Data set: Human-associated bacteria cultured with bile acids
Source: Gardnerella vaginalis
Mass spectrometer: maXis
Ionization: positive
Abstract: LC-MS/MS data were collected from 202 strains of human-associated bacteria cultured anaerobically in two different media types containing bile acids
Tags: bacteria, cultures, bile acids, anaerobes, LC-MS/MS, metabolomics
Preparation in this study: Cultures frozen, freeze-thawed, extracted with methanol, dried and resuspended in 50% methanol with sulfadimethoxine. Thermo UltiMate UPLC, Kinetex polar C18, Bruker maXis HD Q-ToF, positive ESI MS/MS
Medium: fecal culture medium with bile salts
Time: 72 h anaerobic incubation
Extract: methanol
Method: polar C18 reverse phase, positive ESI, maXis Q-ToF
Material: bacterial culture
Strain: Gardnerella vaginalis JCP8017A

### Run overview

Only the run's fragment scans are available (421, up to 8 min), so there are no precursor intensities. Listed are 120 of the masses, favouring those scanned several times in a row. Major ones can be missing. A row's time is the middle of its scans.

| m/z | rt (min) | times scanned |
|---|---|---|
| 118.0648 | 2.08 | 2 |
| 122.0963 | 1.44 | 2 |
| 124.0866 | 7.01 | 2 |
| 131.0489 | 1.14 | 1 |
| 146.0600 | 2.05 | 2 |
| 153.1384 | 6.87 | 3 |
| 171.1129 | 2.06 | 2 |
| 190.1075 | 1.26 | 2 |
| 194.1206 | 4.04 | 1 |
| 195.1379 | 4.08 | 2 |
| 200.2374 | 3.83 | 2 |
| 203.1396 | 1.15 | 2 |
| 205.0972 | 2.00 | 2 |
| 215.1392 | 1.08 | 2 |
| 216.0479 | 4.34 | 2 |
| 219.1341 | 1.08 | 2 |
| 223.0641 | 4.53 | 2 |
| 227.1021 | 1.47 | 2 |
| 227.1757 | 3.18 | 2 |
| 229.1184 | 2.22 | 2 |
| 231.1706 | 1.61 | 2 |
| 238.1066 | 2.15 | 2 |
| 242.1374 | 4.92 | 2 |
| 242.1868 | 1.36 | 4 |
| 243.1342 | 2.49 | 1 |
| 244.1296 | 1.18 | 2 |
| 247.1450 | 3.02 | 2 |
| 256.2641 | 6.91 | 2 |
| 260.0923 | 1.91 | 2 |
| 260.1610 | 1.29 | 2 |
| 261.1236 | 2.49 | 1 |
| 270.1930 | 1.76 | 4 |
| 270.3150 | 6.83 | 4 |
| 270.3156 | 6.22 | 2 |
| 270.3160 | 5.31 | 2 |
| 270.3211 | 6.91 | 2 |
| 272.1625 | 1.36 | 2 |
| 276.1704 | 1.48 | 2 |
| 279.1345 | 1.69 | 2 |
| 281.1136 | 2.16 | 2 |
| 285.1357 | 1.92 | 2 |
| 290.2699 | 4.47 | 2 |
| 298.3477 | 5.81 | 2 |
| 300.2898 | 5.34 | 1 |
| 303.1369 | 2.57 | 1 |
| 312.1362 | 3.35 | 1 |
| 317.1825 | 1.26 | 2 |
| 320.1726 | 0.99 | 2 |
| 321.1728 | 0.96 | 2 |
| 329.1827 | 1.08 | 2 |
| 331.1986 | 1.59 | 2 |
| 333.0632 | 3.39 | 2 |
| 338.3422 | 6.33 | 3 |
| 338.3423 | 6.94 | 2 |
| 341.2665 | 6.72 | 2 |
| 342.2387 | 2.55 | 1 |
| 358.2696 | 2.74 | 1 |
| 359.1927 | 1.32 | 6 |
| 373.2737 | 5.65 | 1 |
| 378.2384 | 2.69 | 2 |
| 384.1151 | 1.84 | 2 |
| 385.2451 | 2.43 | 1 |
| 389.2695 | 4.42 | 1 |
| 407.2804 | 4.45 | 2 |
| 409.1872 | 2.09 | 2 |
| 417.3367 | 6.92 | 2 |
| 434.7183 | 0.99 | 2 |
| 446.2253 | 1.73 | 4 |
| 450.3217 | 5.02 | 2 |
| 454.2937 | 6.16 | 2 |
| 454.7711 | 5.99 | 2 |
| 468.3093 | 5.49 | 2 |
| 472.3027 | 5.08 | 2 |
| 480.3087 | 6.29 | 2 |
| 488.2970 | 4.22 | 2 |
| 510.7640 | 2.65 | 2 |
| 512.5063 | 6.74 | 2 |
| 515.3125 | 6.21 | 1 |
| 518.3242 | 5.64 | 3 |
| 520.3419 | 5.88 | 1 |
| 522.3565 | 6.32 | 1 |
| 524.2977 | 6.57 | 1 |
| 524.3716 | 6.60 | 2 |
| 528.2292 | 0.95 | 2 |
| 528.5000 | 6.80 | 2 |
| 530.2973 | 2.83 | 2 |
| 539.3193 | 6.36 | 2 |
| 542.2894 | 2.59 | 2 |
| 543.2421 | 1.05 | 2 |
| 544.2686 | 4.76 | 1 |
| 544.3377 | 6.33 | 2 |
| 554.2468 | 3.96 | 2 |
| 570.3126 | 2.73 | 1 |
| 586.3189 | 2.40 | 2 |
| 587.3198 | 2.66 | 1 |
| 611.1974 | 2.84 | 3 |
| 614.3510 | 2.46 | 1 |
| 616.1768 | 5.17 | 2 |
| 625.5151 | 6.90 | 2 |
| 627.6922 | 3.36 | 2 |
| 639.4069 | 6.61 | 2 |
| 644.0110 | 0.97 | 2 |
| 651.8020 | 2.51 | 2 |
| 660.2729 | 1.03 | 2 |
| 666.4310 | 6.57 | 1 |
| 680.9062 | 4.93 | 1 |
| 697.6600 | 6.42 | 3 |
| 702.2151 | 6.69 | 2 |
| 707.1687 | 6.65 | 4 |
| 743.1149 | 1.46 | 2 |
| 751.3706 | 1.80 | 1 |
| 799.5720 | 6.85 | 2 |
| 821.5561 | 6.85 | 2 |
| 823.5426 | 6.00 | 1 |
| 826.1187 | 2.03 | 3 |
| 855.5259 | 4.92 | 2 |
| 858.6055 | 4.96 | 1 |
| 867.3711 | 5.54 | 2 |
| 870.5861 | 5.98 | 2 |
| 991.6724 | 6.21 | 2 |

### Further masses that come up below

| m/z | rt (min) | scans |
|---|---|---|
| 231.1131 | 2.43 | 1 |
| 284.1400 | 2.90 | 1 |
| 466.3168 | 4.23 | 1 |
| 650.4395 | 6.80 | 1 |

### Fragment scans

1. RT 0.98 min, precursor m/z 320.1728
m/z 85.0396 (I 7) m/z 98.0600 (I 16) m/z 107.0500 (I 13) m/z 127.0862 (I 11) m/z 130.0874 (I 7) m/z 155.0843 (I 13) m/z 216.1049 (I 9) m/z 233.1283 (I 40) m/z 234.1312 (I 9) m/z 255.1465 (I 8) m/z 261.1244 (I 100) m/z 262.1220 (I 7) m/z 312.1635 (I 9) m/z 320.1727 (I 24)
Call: Tentatively N=C(N)NCCCC1NC(=O)C(Cc2ccc(O)cc2)NC1=O or a related isomer (C15H21N5O3, [M+H]+). Confidence 0.62.
Peaks:
- 85.0396 C3H5N2O+
- 98.0600 C5H8NO+
- 127.0862 C6H11N2O+
- 155.0843 C12H11+
- 233.1283 C13H17N2O2+ (C2H5N3O lost)
- 261.1244 C14H17N2O3+ (CH5N3 lost)
- 320.1727 C15H22N5O3+ (precursor)

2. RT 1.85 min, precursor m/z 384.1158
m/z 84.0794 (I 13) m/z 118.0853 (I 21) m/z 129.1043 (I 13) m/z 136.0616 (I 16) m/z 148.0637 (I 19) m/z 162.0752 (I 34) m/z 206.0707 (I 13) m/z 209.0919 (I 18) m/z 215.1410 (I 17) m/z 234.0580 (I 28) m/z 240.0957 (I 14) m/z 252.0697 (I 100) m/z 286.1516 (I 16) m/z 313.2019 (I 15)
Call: Likely S-N6-succinyladenosine, O=C(O)CC(Nc1ncnc2c1ncn2C1OC(CO)C(O)C1O)C(=O)O (C14H17N5O8, [M+H]+). Confidence 0.79.
Peaks:
- 118.0853 C5H12NO2+
- 136.0616 C5H6N5+ protonated adenine
- 148.0637 C8H8N2O+•
- 162.0752 C6H12NO4+
- 206.0707 C13H8N3+
- 209.0919 C10H13N2O3+
- 234.0580 C6H10N4O6+•
Chance of each structure for C14H17N5O8 [M+H]+:
- 79% S-N6-succinyladenosine, O=C(O)CC(Nc1ncnc2c1ncn2C1OC(CO)C(O)C1O)C(=O)O
- 21% other

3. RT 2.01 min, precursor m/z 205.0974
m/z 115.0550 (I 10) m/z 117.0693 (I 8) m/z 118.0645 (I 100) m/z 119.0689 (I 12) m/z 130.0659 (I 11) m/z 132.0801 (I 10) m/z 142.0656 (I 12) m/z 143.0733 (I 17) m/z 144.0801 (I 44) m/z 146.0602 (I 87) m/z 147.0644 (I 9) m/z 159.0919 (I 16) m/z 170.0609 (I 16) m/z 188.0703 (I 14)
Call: [M+H]+ of Tryptophan (C11H12N2O2); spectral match. NC(Cc1c[nH]c2ccccc12)C(=O)O. (Organoheterocyclic compounds / Indoles and derivatives).
Peaks:
- 115.0550 C9H7+ (C2H6N2O2 lost)
- 117.0693 C9H9+ (C2H4N2O2 lost)
- 118.0645 C8H8N+ (*c1c[nH]c2ccccc12)
- 130.0659 C9H8N+ indolylmethyl (quinolinium)
- 132.0801 C9H10N+ (*Cc1c[nH]c2ccccc12)
- 142.0656 C10H8N+ (CH5NO2 lost)
- 143.0733 C10H9N+•
- 144.0801 C10H10N+ (CH3NO2 lost)
- 146.0602 C9H8NO+ (C2H5NO lost)
- 159.0919 C10H11N2+ tryptophan immonium
- 188.0703 C11H10NO2+ (NH3 lost)

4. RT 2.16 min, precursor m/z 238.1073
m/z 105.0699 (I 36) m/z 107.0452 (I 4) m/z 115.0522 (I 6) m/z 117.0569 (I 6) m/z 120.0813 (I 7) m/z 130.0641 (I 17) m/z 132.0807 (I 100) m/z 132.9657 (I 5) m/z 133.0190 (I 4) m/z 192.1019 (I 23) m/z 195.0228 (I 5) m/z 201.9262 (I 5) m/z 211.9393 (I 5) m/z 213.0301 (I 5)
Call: Tentatively 2-[(2-methoxyacetyl)amino]-3-phenylpropanoic acid, COCC(=O)NC(Cc1ccccc1)C(=O)O or a related isomer (C12H15NO4, [M+H]+). Confidence 0.51. Class: Carboxylic acids and derivatives.
Peaks:
- 105.0699 C8H9+
- 120.0813 C8H10N+
- 130.0641 C9H8N+
- 132.0807 C9H10N+
- 192.1019 C11H14NO2+ (CH2O2 lost)
Chance of each structure for C12H15NO4 [M+H]+:
- 34% 2-[(2-methoxyacetyl)amino]-3-phenylpropanoic acid, COCC(=O)NC(Cc1ccccc1)C(=O)O
- 5% N-lactoyl-phenylalanine, CC(O)C(=O)NC(Cc1ccccc1)C(=O)O
- 61% other

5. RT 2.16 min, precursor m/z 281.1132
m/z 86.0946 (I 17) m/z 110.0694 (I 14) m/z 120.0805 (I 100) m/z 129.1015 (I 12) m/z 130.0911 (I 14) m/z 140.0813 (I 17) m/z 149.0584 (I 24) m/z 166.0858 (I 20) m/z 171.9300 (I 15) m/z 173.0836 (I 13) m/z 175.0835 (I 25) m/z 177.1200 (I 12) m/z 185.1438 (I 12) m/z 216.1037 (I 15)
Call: Tentatively Asp-Phe, NC(CC(=O)O)C(=O)NC(Cc1ccccc1)C(=O)O or a related isomer (C13H16N2O5, [M+H]+).

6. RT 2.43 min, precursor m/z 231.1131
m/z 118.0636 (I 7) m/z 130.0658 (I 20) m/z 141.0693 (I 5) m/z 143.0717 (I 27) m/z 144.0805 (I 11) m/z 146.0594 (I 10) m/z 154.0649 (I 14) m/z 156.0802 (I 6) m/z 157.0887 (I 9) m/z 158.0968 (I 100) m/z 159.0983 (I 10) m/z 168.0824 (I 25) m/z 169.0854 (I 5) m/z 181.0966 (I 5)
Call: [M+H]+, C13H14N2O2, CC1NC(C(=O)O)Cc2c1[nH]c1ccccc21, Tetrahydroharman-3-carboxylic acid [level 2]. Compound class: Alkaloids and derivatives > Harmala alkaloids.
Peaks:
- 130.0658 C9H8N+ indolylmethyl (quinolinium)
- 143.0717 C10H9N+•
- 144.0805 C10H10N+ (C3H5NO2 lost)
- 146.0594 C9H8NO+ (C4H7NO lost)
- 154.0649 C11H8N+ (C2H7NO2 lost)
- 156.0802 C11H10N+ (C2H5NO2 lost)
- 158.0968 C11H12N+ (C2H3NO2 lost)

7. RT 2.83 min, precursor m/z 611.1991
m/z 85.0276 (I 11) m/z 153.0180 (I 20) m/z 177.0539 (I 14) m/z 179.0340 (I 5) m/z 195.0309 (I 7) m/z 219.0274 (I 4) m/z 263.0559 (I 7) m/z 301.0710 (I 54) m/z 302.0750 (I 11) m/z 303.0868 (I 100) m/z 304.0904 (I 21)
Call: C28H34O15, [M+H]+: Hesperidin or an isomer (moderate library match). COc1ccc(C2CC(=O)c3c(O)cc(OC4OC(COC5OC(C)C(O)C(O)C5O)C(O)C(O)C4O)cc3O2)cc1O Alternative with the same formula: Neohesperidin (COc1ccc(C2CC(=O)c3c(O)cc(OC4OC(CO)C(O)C(O)C4OC4OC(C)C(O)C(O)C4O)cc3O2)cc1O). Class: Flavonoids.
Peaks:
- 85.0276 C4H5O2+
- 153.0180 C7H5O4+
- 177.0539 C10H9O3+
- 179.0340 C9H7O4+
- 219.0274 C11H7O5+
- 263.0559 C13H11O6+
- 301.0710 C16H13O6+
- 303.0868 C16H15O6+

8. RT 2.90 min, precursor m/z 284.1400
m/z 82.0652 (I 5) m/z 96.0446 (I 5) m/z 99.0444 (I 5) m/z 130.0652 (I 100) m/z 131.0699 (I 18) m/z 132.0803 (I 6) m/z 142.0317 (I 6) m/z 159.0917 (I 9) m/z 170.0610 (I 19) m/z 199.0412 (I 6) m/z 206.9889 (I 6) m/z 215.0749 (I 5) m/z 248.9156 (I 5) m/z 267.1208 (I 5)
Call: [M+H]+ of C16H17N3O2: cyclo(L-Trp-L-Pro), O=C1NC(Cc2c[nH]c3ccccc23)C(=O)N2CCCC12, or an isomer much like it. Confidence 0.91. Class: Carboxylic acids and derivatives. A better scan would help confirm this.
Peaks:
- 82.0652 C5H8N+
- 96.0446 C5H6NO+
- 99.0444 C5H7O2+
- 130.0652 C9H8N+
- 132.0803 C9H10N+
- 159.0917 C10H11N2+

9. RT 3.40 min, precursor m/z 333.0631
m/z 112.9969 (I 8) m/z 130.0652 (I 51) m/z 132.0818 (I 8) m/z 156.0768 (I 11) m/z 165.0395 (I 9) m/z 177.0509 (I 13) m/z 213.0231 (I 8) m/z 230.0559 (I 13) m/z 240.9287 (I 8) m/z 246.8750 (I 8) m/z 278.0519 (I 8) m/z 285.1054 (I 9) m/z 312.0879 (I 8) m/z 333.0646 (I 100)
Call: [M+Na]+ of C12H14N4O4S; probably Sulfadimethoxine, COc1cc(NS(=O)(=O)c2ccc(N)cc2)nc(OC)n1 or a near isomer. Confidence 0.86. Class: Benzene and substituted derivatives. This ion alone may not settle the call.
Peaks:
- 130.0652 C9H8N+
- 156.0768 C6H10N3O2+
- 333.0646 C12H14N4NaO4S+ (precursor)

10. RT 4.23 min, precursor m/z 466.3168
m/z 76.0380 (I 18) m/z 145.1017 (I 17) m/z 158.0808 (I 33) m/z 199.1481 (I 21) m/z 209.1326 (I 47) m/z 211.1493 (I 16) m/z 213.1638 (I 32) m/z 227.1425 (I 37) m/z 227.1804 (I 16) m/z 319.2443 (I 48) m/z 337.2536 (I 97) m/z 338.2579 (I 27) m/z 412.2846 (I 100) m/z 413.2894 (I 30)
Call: Putatively glycocholic acid (C26H43NO6, [M+H]+): CC(CCC(O)=NCC(=O)O)C1CCC2C3C(O)CC4CC(O)CCC4(C)C3CC(O)C12C. (Lipids and lipid-like molecules > Steroids and steroid derivatives).
Peaks:
- 145.1017 C11H13+
- 158.0808 C7H12NO3+ (*C(C)CCC(O)=NCC(=O)O)
- 199.1481 C15H19+
- 209.1326 C16H17+
- 213.1638 C16H21+
- 227.1425 C16H19O+
- 227.1804 C17H23+
- 337.2536 C24H33O+
- 412.2846 C26H38NO3+ (3 H2O lost)

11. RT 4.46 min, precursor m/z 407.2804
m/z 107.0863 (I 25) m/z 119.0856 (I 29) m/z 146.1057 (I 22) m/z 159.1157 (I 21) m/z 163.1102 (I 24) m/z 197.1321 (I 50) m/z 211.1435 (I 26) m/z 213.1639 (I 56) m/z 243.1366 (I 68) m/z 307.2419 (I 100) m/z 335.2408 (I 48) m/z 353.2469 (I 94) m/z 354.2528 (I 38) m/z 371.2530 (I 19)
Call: C24H38O5, [M+H]+: 3-alpha-7-beta-12-keto or an isomer (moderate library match). CC(CCC(=O)O)C1CCC2C3C(O)CC4CC(O)CCC4(C)C3CC(=O)C12C.
Peaks:
- 107.0863 C8H11+
- 119.0856 C9H11+
- 159.1157 C12H15+
- 197.1321 C15H17+
- 213.1639 C16H21+
- 307.2419 C23H31+
- 353.2469 C24H33O2+ (3 H2O lost)

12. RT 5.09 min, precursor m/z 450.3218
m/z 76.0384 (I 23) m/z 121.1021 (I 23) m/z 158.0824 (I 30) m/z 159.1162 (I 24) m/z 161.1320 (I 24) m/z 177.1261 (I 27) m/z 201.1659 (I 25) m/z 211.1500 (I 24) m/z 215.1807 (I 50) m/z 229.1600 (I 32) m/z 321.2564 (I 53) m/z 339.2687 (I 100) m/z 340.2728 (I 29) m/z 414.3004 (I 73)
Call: [M+H]+, C26H43NO5, CC(CCC(=O)NCC(=O)O)C1CCC2C3CCC4CC(O)CCC4(C)C3CC(O)C12C, glycodeoxycholic acid [level 2].
Peaks:
- 159.1162 C12H15+
- 161.1320 C12H17+
- 177.1261 C12H17O+
- 321.2564 C24H33+
- 339.2687 C24H35O+
- 414.3004 C26H40NO3+ (2 H2O lost)

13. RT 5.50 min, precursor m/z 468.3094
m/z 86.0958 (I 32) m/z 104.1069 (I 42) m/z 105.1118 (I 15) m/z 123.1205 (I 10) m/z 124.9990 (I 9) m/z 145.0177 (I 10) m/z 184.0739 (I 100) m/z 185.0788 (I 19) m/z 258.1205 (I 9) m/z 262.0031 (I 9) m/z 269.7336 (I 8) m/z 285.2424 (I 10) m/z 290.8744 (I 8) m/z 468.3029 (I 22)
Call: LPC 14:0, C22H46NO7P, [M+H]+; lysophosphatidylcholine by its class-specific fragments.
Peaks:
- 86.0958 C5H12N+
- 104.1069 C5H14NO+
- 124.9990 C2H6O4P+
- 184.0739 C5H15NO4P+
- 285.2424 C17H33O3+
- 468.3029 C22H47NO7P+ (precursor)

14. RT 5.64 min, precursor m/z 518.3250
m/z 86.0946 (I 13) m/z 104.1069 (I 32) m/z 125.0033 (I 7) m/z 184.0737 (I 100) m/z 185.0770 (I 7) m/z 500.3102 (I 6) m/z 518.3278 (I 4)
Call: Lipid: LPC 18:3 (C26H48NO7P, [M+H]+).
Peaks:
- 104.1069 C5H14NO+
- 184.0737 C5H15NO4P+
- 500.3102 C26H47NO6P+ (H2O lost)
- 518.3278 C26H49NO7P+ (precursor)

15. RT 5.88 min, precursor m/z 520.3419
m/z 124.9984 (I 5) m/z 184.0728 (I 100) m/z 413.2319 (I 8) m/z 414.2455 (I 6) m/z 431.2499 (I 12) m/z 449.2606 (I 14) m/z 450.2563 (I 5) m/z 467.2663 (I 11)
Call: [M+H]+ of LPC 18:2, C26H50NO7P (rule-based lipid annotation).
Peaks:
- 184.0728 C5H15NO4P+

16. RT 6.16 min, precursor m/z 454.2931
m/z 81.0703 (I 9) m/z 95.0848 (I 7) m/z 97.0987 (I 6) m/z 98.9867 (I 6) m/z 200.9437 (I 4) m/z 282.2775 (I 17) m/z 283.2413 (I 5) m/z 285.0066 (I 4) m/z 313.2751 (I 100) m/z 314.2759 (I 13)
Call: Level 3: LPE 16:0 | C21H44NO7P | [M+H]+.
Peaks:
- 81.0703 C6H9+
- 95.0848 C7H11+
- 282.2775 C18H36NO+
- 313.2751 C19H37O3+

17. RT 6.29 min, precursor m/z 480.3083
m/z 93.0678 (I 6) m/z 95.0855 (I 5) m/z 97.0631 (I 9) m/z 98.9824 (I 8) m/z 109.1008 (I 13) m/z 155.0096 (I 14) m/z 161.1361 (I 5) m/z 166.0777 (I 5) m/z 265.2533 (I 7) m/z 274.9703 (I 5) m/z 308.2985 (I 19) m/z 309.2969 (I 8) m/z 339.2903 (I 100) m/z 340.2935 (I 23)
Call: lysophosphatidylethanolamine; LPE 18:1; C23H46NO7P; [M+H]+. The chain is known only by its carbons and double bonds.
Peaks:
- 95.0855 C7H11+
- 109.1008 C8H13+
- 155.0096 C3H8O5P+
- 265.2533 C18H33O+
- 339.2903 C21H39O3+

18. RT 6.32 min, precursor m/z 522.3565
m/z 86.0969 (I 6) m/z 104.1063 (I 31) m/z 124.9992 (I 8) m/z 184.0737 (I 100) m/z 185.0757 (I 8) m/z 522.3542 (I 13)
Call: Level 3: LPC 18:1 | C26H52NO7P | [M+H]+. Double-bond position and branching are not determined.
Peaks:
- 86.0969 C5H12N+
- 104.1063 C5H14NO+
- 124.9992 C2H6O4P+
- 184.0737 C5H15NO4P+
- 522.3542 C26H53NO7P+ (precursor)

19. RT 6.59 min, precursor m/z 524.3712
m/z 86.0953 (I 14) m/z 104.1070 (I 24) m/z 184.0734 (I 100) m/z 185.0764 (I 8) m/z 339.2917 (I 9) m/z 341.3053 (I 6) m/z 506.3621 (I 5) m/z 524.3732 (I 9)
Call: Fragments are those of a lysophosphatidylcholine. Mass fits LPC 18:0, C26H54NO7P, as [M+H]+. The spectrum gives chain length, not branching or attachment site.
Peaks:
- 104.1070 C5H14NO+
- 184.0734 C5H15NO4P+
- 341.3053 C21H41O3+
- 506.3621 C26H53NO6P+ (H2O lost)
- 524.3732 C26H55NO7P+ (precursor)

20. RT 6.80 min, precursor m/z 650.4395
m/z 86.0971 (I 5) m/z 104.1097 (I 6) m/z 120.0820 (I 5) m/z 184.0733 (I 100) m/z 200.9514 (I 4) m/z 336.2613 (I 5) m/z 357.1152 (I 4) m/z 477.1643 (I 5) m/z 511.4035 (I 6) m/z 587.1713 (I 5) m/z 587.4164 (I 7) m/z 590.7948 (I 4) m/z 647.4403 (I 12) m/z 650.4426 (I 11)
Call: Probably PC 25:1;O, C33H64NO9P, as [M+H]+. Confidence 0.74.
Peaks:
- 86.0971 C5H12N+
- 184.0733 C5H15NO4P+
- 650.4426 C33H65NO9P+ (precursor)

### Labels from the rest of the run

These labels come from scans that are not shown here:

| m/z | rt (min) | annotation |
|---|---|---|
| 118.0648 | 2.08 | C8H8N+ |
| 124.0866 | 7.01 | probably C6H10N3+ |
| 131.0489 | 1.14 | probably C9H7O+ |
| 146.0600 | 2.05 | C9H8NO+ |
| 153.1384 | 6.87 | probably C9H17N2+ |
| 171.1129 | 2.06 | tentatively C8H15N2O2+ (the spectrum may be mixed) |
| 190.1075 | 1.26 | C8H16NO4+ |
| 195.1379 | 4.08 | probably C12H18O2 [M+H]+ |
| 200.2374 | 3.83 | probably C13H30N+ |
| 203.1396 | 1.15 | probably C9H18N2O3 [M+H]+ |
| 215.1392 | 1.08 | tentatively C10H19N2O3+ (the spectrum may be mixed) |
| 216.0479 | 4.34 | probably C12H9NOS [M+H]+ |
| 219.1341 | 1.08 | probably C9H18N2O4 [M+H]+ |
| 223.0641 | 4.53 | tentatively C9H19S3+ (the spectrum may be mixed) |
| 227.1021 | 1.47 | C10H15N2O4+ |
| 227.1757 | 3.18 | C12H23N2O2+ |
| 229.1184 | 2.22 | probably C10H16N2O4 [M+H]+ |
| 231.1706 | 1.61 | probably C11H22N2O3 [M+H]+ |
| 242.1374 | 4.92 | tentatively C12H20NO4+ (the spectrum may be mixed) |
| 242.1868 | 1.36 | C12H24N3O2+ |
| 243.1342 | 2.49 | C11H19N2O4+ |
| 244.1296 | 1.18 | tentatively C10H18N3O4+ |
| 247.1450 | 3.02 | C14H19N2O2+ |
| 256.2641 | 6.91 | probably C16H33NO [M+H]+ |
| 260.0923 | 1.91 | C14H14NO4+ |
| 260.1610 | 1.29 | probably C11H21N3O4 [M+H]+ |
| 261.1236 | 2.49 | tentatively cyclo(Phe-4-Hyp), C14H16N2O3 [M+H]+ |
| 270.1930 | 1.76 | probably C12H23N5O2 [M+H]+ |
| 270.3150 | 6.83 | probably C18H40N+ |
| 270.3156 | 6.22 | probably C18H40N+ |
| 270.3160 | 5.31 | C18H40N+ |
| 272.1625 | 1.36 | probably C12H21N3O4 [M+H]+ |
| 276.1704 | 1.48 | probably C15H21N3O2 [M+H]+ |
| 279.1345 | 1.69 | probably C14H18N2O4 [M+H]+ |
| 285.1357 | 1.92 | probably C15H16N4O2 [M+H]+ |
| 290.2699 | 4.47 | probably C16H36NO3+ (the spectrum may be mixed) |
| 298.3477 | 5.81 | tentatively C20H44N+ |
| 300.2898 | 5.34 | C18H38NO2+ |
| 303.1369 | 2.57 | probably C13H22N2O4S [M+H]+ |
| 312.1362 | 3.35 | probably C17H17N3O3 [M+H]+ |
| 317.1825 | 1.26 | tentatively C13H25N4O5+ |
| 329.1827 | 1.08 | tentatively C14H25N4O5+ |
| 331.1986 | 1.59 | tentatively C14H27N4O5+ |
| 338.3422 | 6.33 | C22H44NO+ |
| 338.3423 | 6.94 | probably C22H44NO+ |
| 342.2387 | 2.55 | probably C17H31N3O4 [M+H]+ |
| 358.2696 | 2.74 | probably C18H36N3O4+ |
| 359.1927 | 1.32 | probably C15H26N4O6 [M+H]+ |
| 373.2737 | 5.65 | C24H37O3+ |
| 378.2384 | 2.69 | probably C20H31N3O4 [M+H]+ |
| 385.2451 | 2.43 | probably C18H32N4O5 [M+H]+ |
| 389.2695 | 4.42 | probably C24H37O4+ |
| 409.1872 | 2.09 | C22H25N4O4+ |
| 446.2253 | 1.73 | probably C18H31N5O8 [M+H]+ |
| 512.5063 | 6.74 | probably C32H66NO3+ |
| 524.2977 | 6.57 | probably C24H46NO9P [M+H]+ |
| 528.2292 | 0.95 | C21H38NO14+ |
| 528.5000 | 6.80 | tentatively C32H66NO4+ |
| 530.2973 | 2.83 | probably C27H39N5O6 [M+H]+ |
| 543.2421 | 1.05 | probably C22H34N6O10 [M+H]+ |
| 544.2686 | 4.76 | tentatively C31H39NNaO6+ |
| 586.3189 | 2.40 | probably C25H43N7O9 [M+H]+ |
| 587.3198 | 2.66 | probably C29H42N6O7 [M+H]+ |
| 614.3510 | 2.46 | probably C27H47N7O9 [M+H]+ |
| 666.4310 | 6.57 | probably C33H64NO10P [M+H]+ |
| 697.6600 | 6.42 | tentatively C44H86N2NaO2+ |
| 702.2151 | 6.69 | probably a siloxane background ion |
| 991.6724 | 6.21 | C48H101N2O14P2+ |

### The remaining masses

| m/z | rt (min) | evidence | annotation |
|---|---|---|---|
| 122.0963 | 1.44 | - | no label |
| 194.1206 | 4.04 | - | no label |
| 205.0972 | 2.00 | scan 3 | putatively Tryptophan, C11H12N2O2 [M+H]+ |
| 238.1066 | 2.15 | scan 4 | tentatively 2-[(2-methoxyacetyl)amino]-3-phenylpropanoic acid or an isomer, C12H15NO4 [M+H]+ |
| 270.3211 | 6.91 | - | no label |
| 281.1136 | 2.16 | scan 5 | tentatively Asp-Phe or an isomer, C13H16N2O5 [M+H]+ |
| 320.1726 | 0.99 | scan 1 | tentatively N=C(N)NCCCC1NC(=O)C(Cc2ccc(O)cc2)NC1=O or an isomer, C15H21N5O3 [M+H]+ |
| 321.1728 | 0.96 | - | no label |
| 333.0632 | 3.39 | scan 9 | likely Sulfadimethoxine or an isomer, C12H14N4O4S [M+Na]+, often an added standard |
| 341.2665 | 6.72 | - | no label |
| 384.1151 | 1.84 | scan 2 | likely S-N6-succinyladenosine, C14H17N5O8 [M+H]+ |
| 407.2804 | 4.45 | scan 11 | tentatively 3-alpha-7-beta-12-keto or an isomer, C24H38O5 [M+H]+ |
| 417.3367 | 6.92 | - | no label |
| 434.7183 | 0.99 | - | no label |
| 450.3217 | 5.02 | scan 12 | putatively glycodeoxycholic acid, C26H43NO5 [M+H]+ |
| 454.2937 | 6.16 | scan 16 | LPE 16:0, C21H44NO7P [M+H]+ |
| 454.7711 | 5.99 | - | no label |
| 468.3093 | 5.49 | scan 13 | LPC 14:0, C22H46NO7P [M+H]+ |
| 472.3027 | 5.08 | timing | probably [M+Na]+ of the molecule that gives 450.3217 (putatively glycodeoxycholic acid) |
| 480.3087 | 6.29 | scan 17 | LPE 18:1, C23H46NO7P [M+H]+ |
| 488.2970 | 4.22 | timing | probably [M+Na]+ of the molecule that gives 466.3168 (putatively glycocholic acid) |
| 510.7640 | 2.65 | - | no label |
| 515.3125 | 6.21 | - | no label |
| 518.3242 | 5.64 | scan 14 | LPC 18:3, C26H48NO7P [M+H]+ |
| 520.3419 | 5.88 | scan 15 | LPC 18:2, C26H50NO7P [M+H]+ |
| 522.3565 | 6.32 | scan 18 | LPC 18:1, C26H52NO7P [M+H]+ |
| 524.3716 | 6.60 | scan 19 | LPC 18:0, C26H54NO7P [M+H]+ |
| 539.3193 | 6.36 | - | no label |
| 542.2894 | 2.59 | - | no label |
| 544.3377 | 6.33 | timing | probably [M+Na]+ of the molecule that gives 522.3565 (LPC 18:1) |
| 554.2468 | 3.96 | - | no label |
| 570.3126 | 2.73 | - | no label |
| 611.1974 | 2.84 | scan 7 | tentatively Hesperidin or an isomer, C28H34O15 [M+H]+ |
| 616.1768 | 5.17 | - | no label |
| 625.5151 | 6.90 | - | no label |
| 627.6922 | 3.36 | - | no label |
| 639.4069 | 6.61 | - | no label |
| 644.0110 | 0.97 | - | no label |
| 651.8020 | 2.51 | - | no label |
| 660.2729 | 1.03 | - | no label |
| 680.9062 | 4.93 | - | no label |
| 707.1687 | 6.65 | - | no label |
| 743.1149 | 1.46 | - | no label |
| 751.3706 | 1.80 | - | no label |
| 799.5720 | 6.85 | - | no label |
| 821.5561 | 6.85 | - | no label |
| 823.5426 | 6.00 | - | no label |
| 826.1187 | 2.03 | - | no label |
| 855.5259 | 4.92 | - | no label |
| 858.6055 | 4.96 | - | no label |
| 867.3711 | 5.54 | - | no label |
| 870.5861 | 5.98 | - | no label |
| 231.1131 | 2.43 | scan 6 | putatively Tetrahydroharman-3-carboxylic acid, C13H14N2O2 [M+H]+ |
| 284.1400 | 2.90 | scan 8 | likely cyclo(L-Trp-L-Pro) or an isomer, C16H17N3O2 [M+H]+ |
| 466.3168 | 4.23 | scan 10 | putatively glycocholic acid, C26H43NO6 [M+H]+ |
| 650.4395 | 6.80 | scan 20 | likely PC 25:1;O, C33H64NO9P [M+H]+ |

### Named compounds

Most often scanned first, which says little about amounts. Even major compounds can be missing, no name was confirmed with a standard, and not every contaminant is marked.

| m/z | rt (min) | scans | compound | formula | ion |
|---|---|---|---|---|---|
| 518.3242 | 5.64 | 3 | LPC 18:3 | C26H48NO7P | [M+H]+ |
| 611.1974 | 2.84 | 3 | tentatively Hesperidin or an isomer | C28H34O15 | [M+H]+ |
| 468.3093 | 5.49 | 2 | LPC 14:0 | C22H46NO7P | [M+H]+ |
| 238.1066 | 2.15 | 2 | tentatively 2-[(2-methoxyacetyl)amino]-3-phenylpropanoic acid or an isomer | C12H15NO4 | [M+H]+ |
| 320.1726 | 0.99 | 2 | tentatively N=C(N)NCCCC1NC(=O)C(Cc2ccc(O)cc2)NC1=O or an isomer | C15H21N5O3 | [M+H]+ |
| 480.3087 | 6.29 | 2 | LPE 18:1 | C23H46NO7P | [M+H]+ |
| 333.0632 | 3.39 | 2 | likely Sulfadimethoxine or an isomer, often an added standard | C12H14N4O4S | [M+Na]+ |
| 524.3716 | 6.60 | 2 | LPC 18:0 | C26H54NO7P | [M+H]+ |
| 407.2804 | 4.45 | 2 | tentatively 3-alpha-7-beta-12-keto or an isomer | C24H38O5 | [M+H]+ |
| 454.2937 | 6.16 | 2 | LPE 16:0 | C21H44NO7P | [M+H]+ |
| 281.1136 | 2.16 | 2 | tentatively Asp-Phe or an isomer | C13H16N2O5 | [M+H]+ |
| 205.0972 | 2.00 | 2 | putatively Tryptophan | C11H12N2O2 | [M+H]+ |
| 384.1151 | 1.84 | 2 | likely S-N6-succinyladenosine | C14H17N5O8 | [M+H]+ |
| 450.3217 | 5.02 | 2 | putatively glycodeoxycholic acid | C26H43NO5 | [M+H]+ |
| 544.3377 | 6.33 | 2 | LPC 18:1 | C26H52NO7P | probably [M+Na]+ |
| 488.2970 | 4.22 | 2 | putatively glycocholic acid | C26H43NO6 | probably [M+Na]+ |
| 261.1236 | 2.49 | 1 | tentatively cyclo(Phe-4-Hyp) | C14H16N2O3 | [M+H]+ |
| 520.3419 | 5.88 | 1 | LPC 18:2 | C26H50NO7P | [M+H]+ |
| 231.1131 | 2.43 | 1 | putatively Tetrahydroharman-3-carboxylic acid | C13H14N2O2 | [M+H]+ |
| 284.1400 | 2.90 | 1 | likely cyclo(L-Trp-L-Pro) or an isomer | C16H17N3O2 | [M+H]+ |
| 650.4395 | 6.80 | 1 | likely PC 25:1;O | C33H64NO9P | [M+H]+ |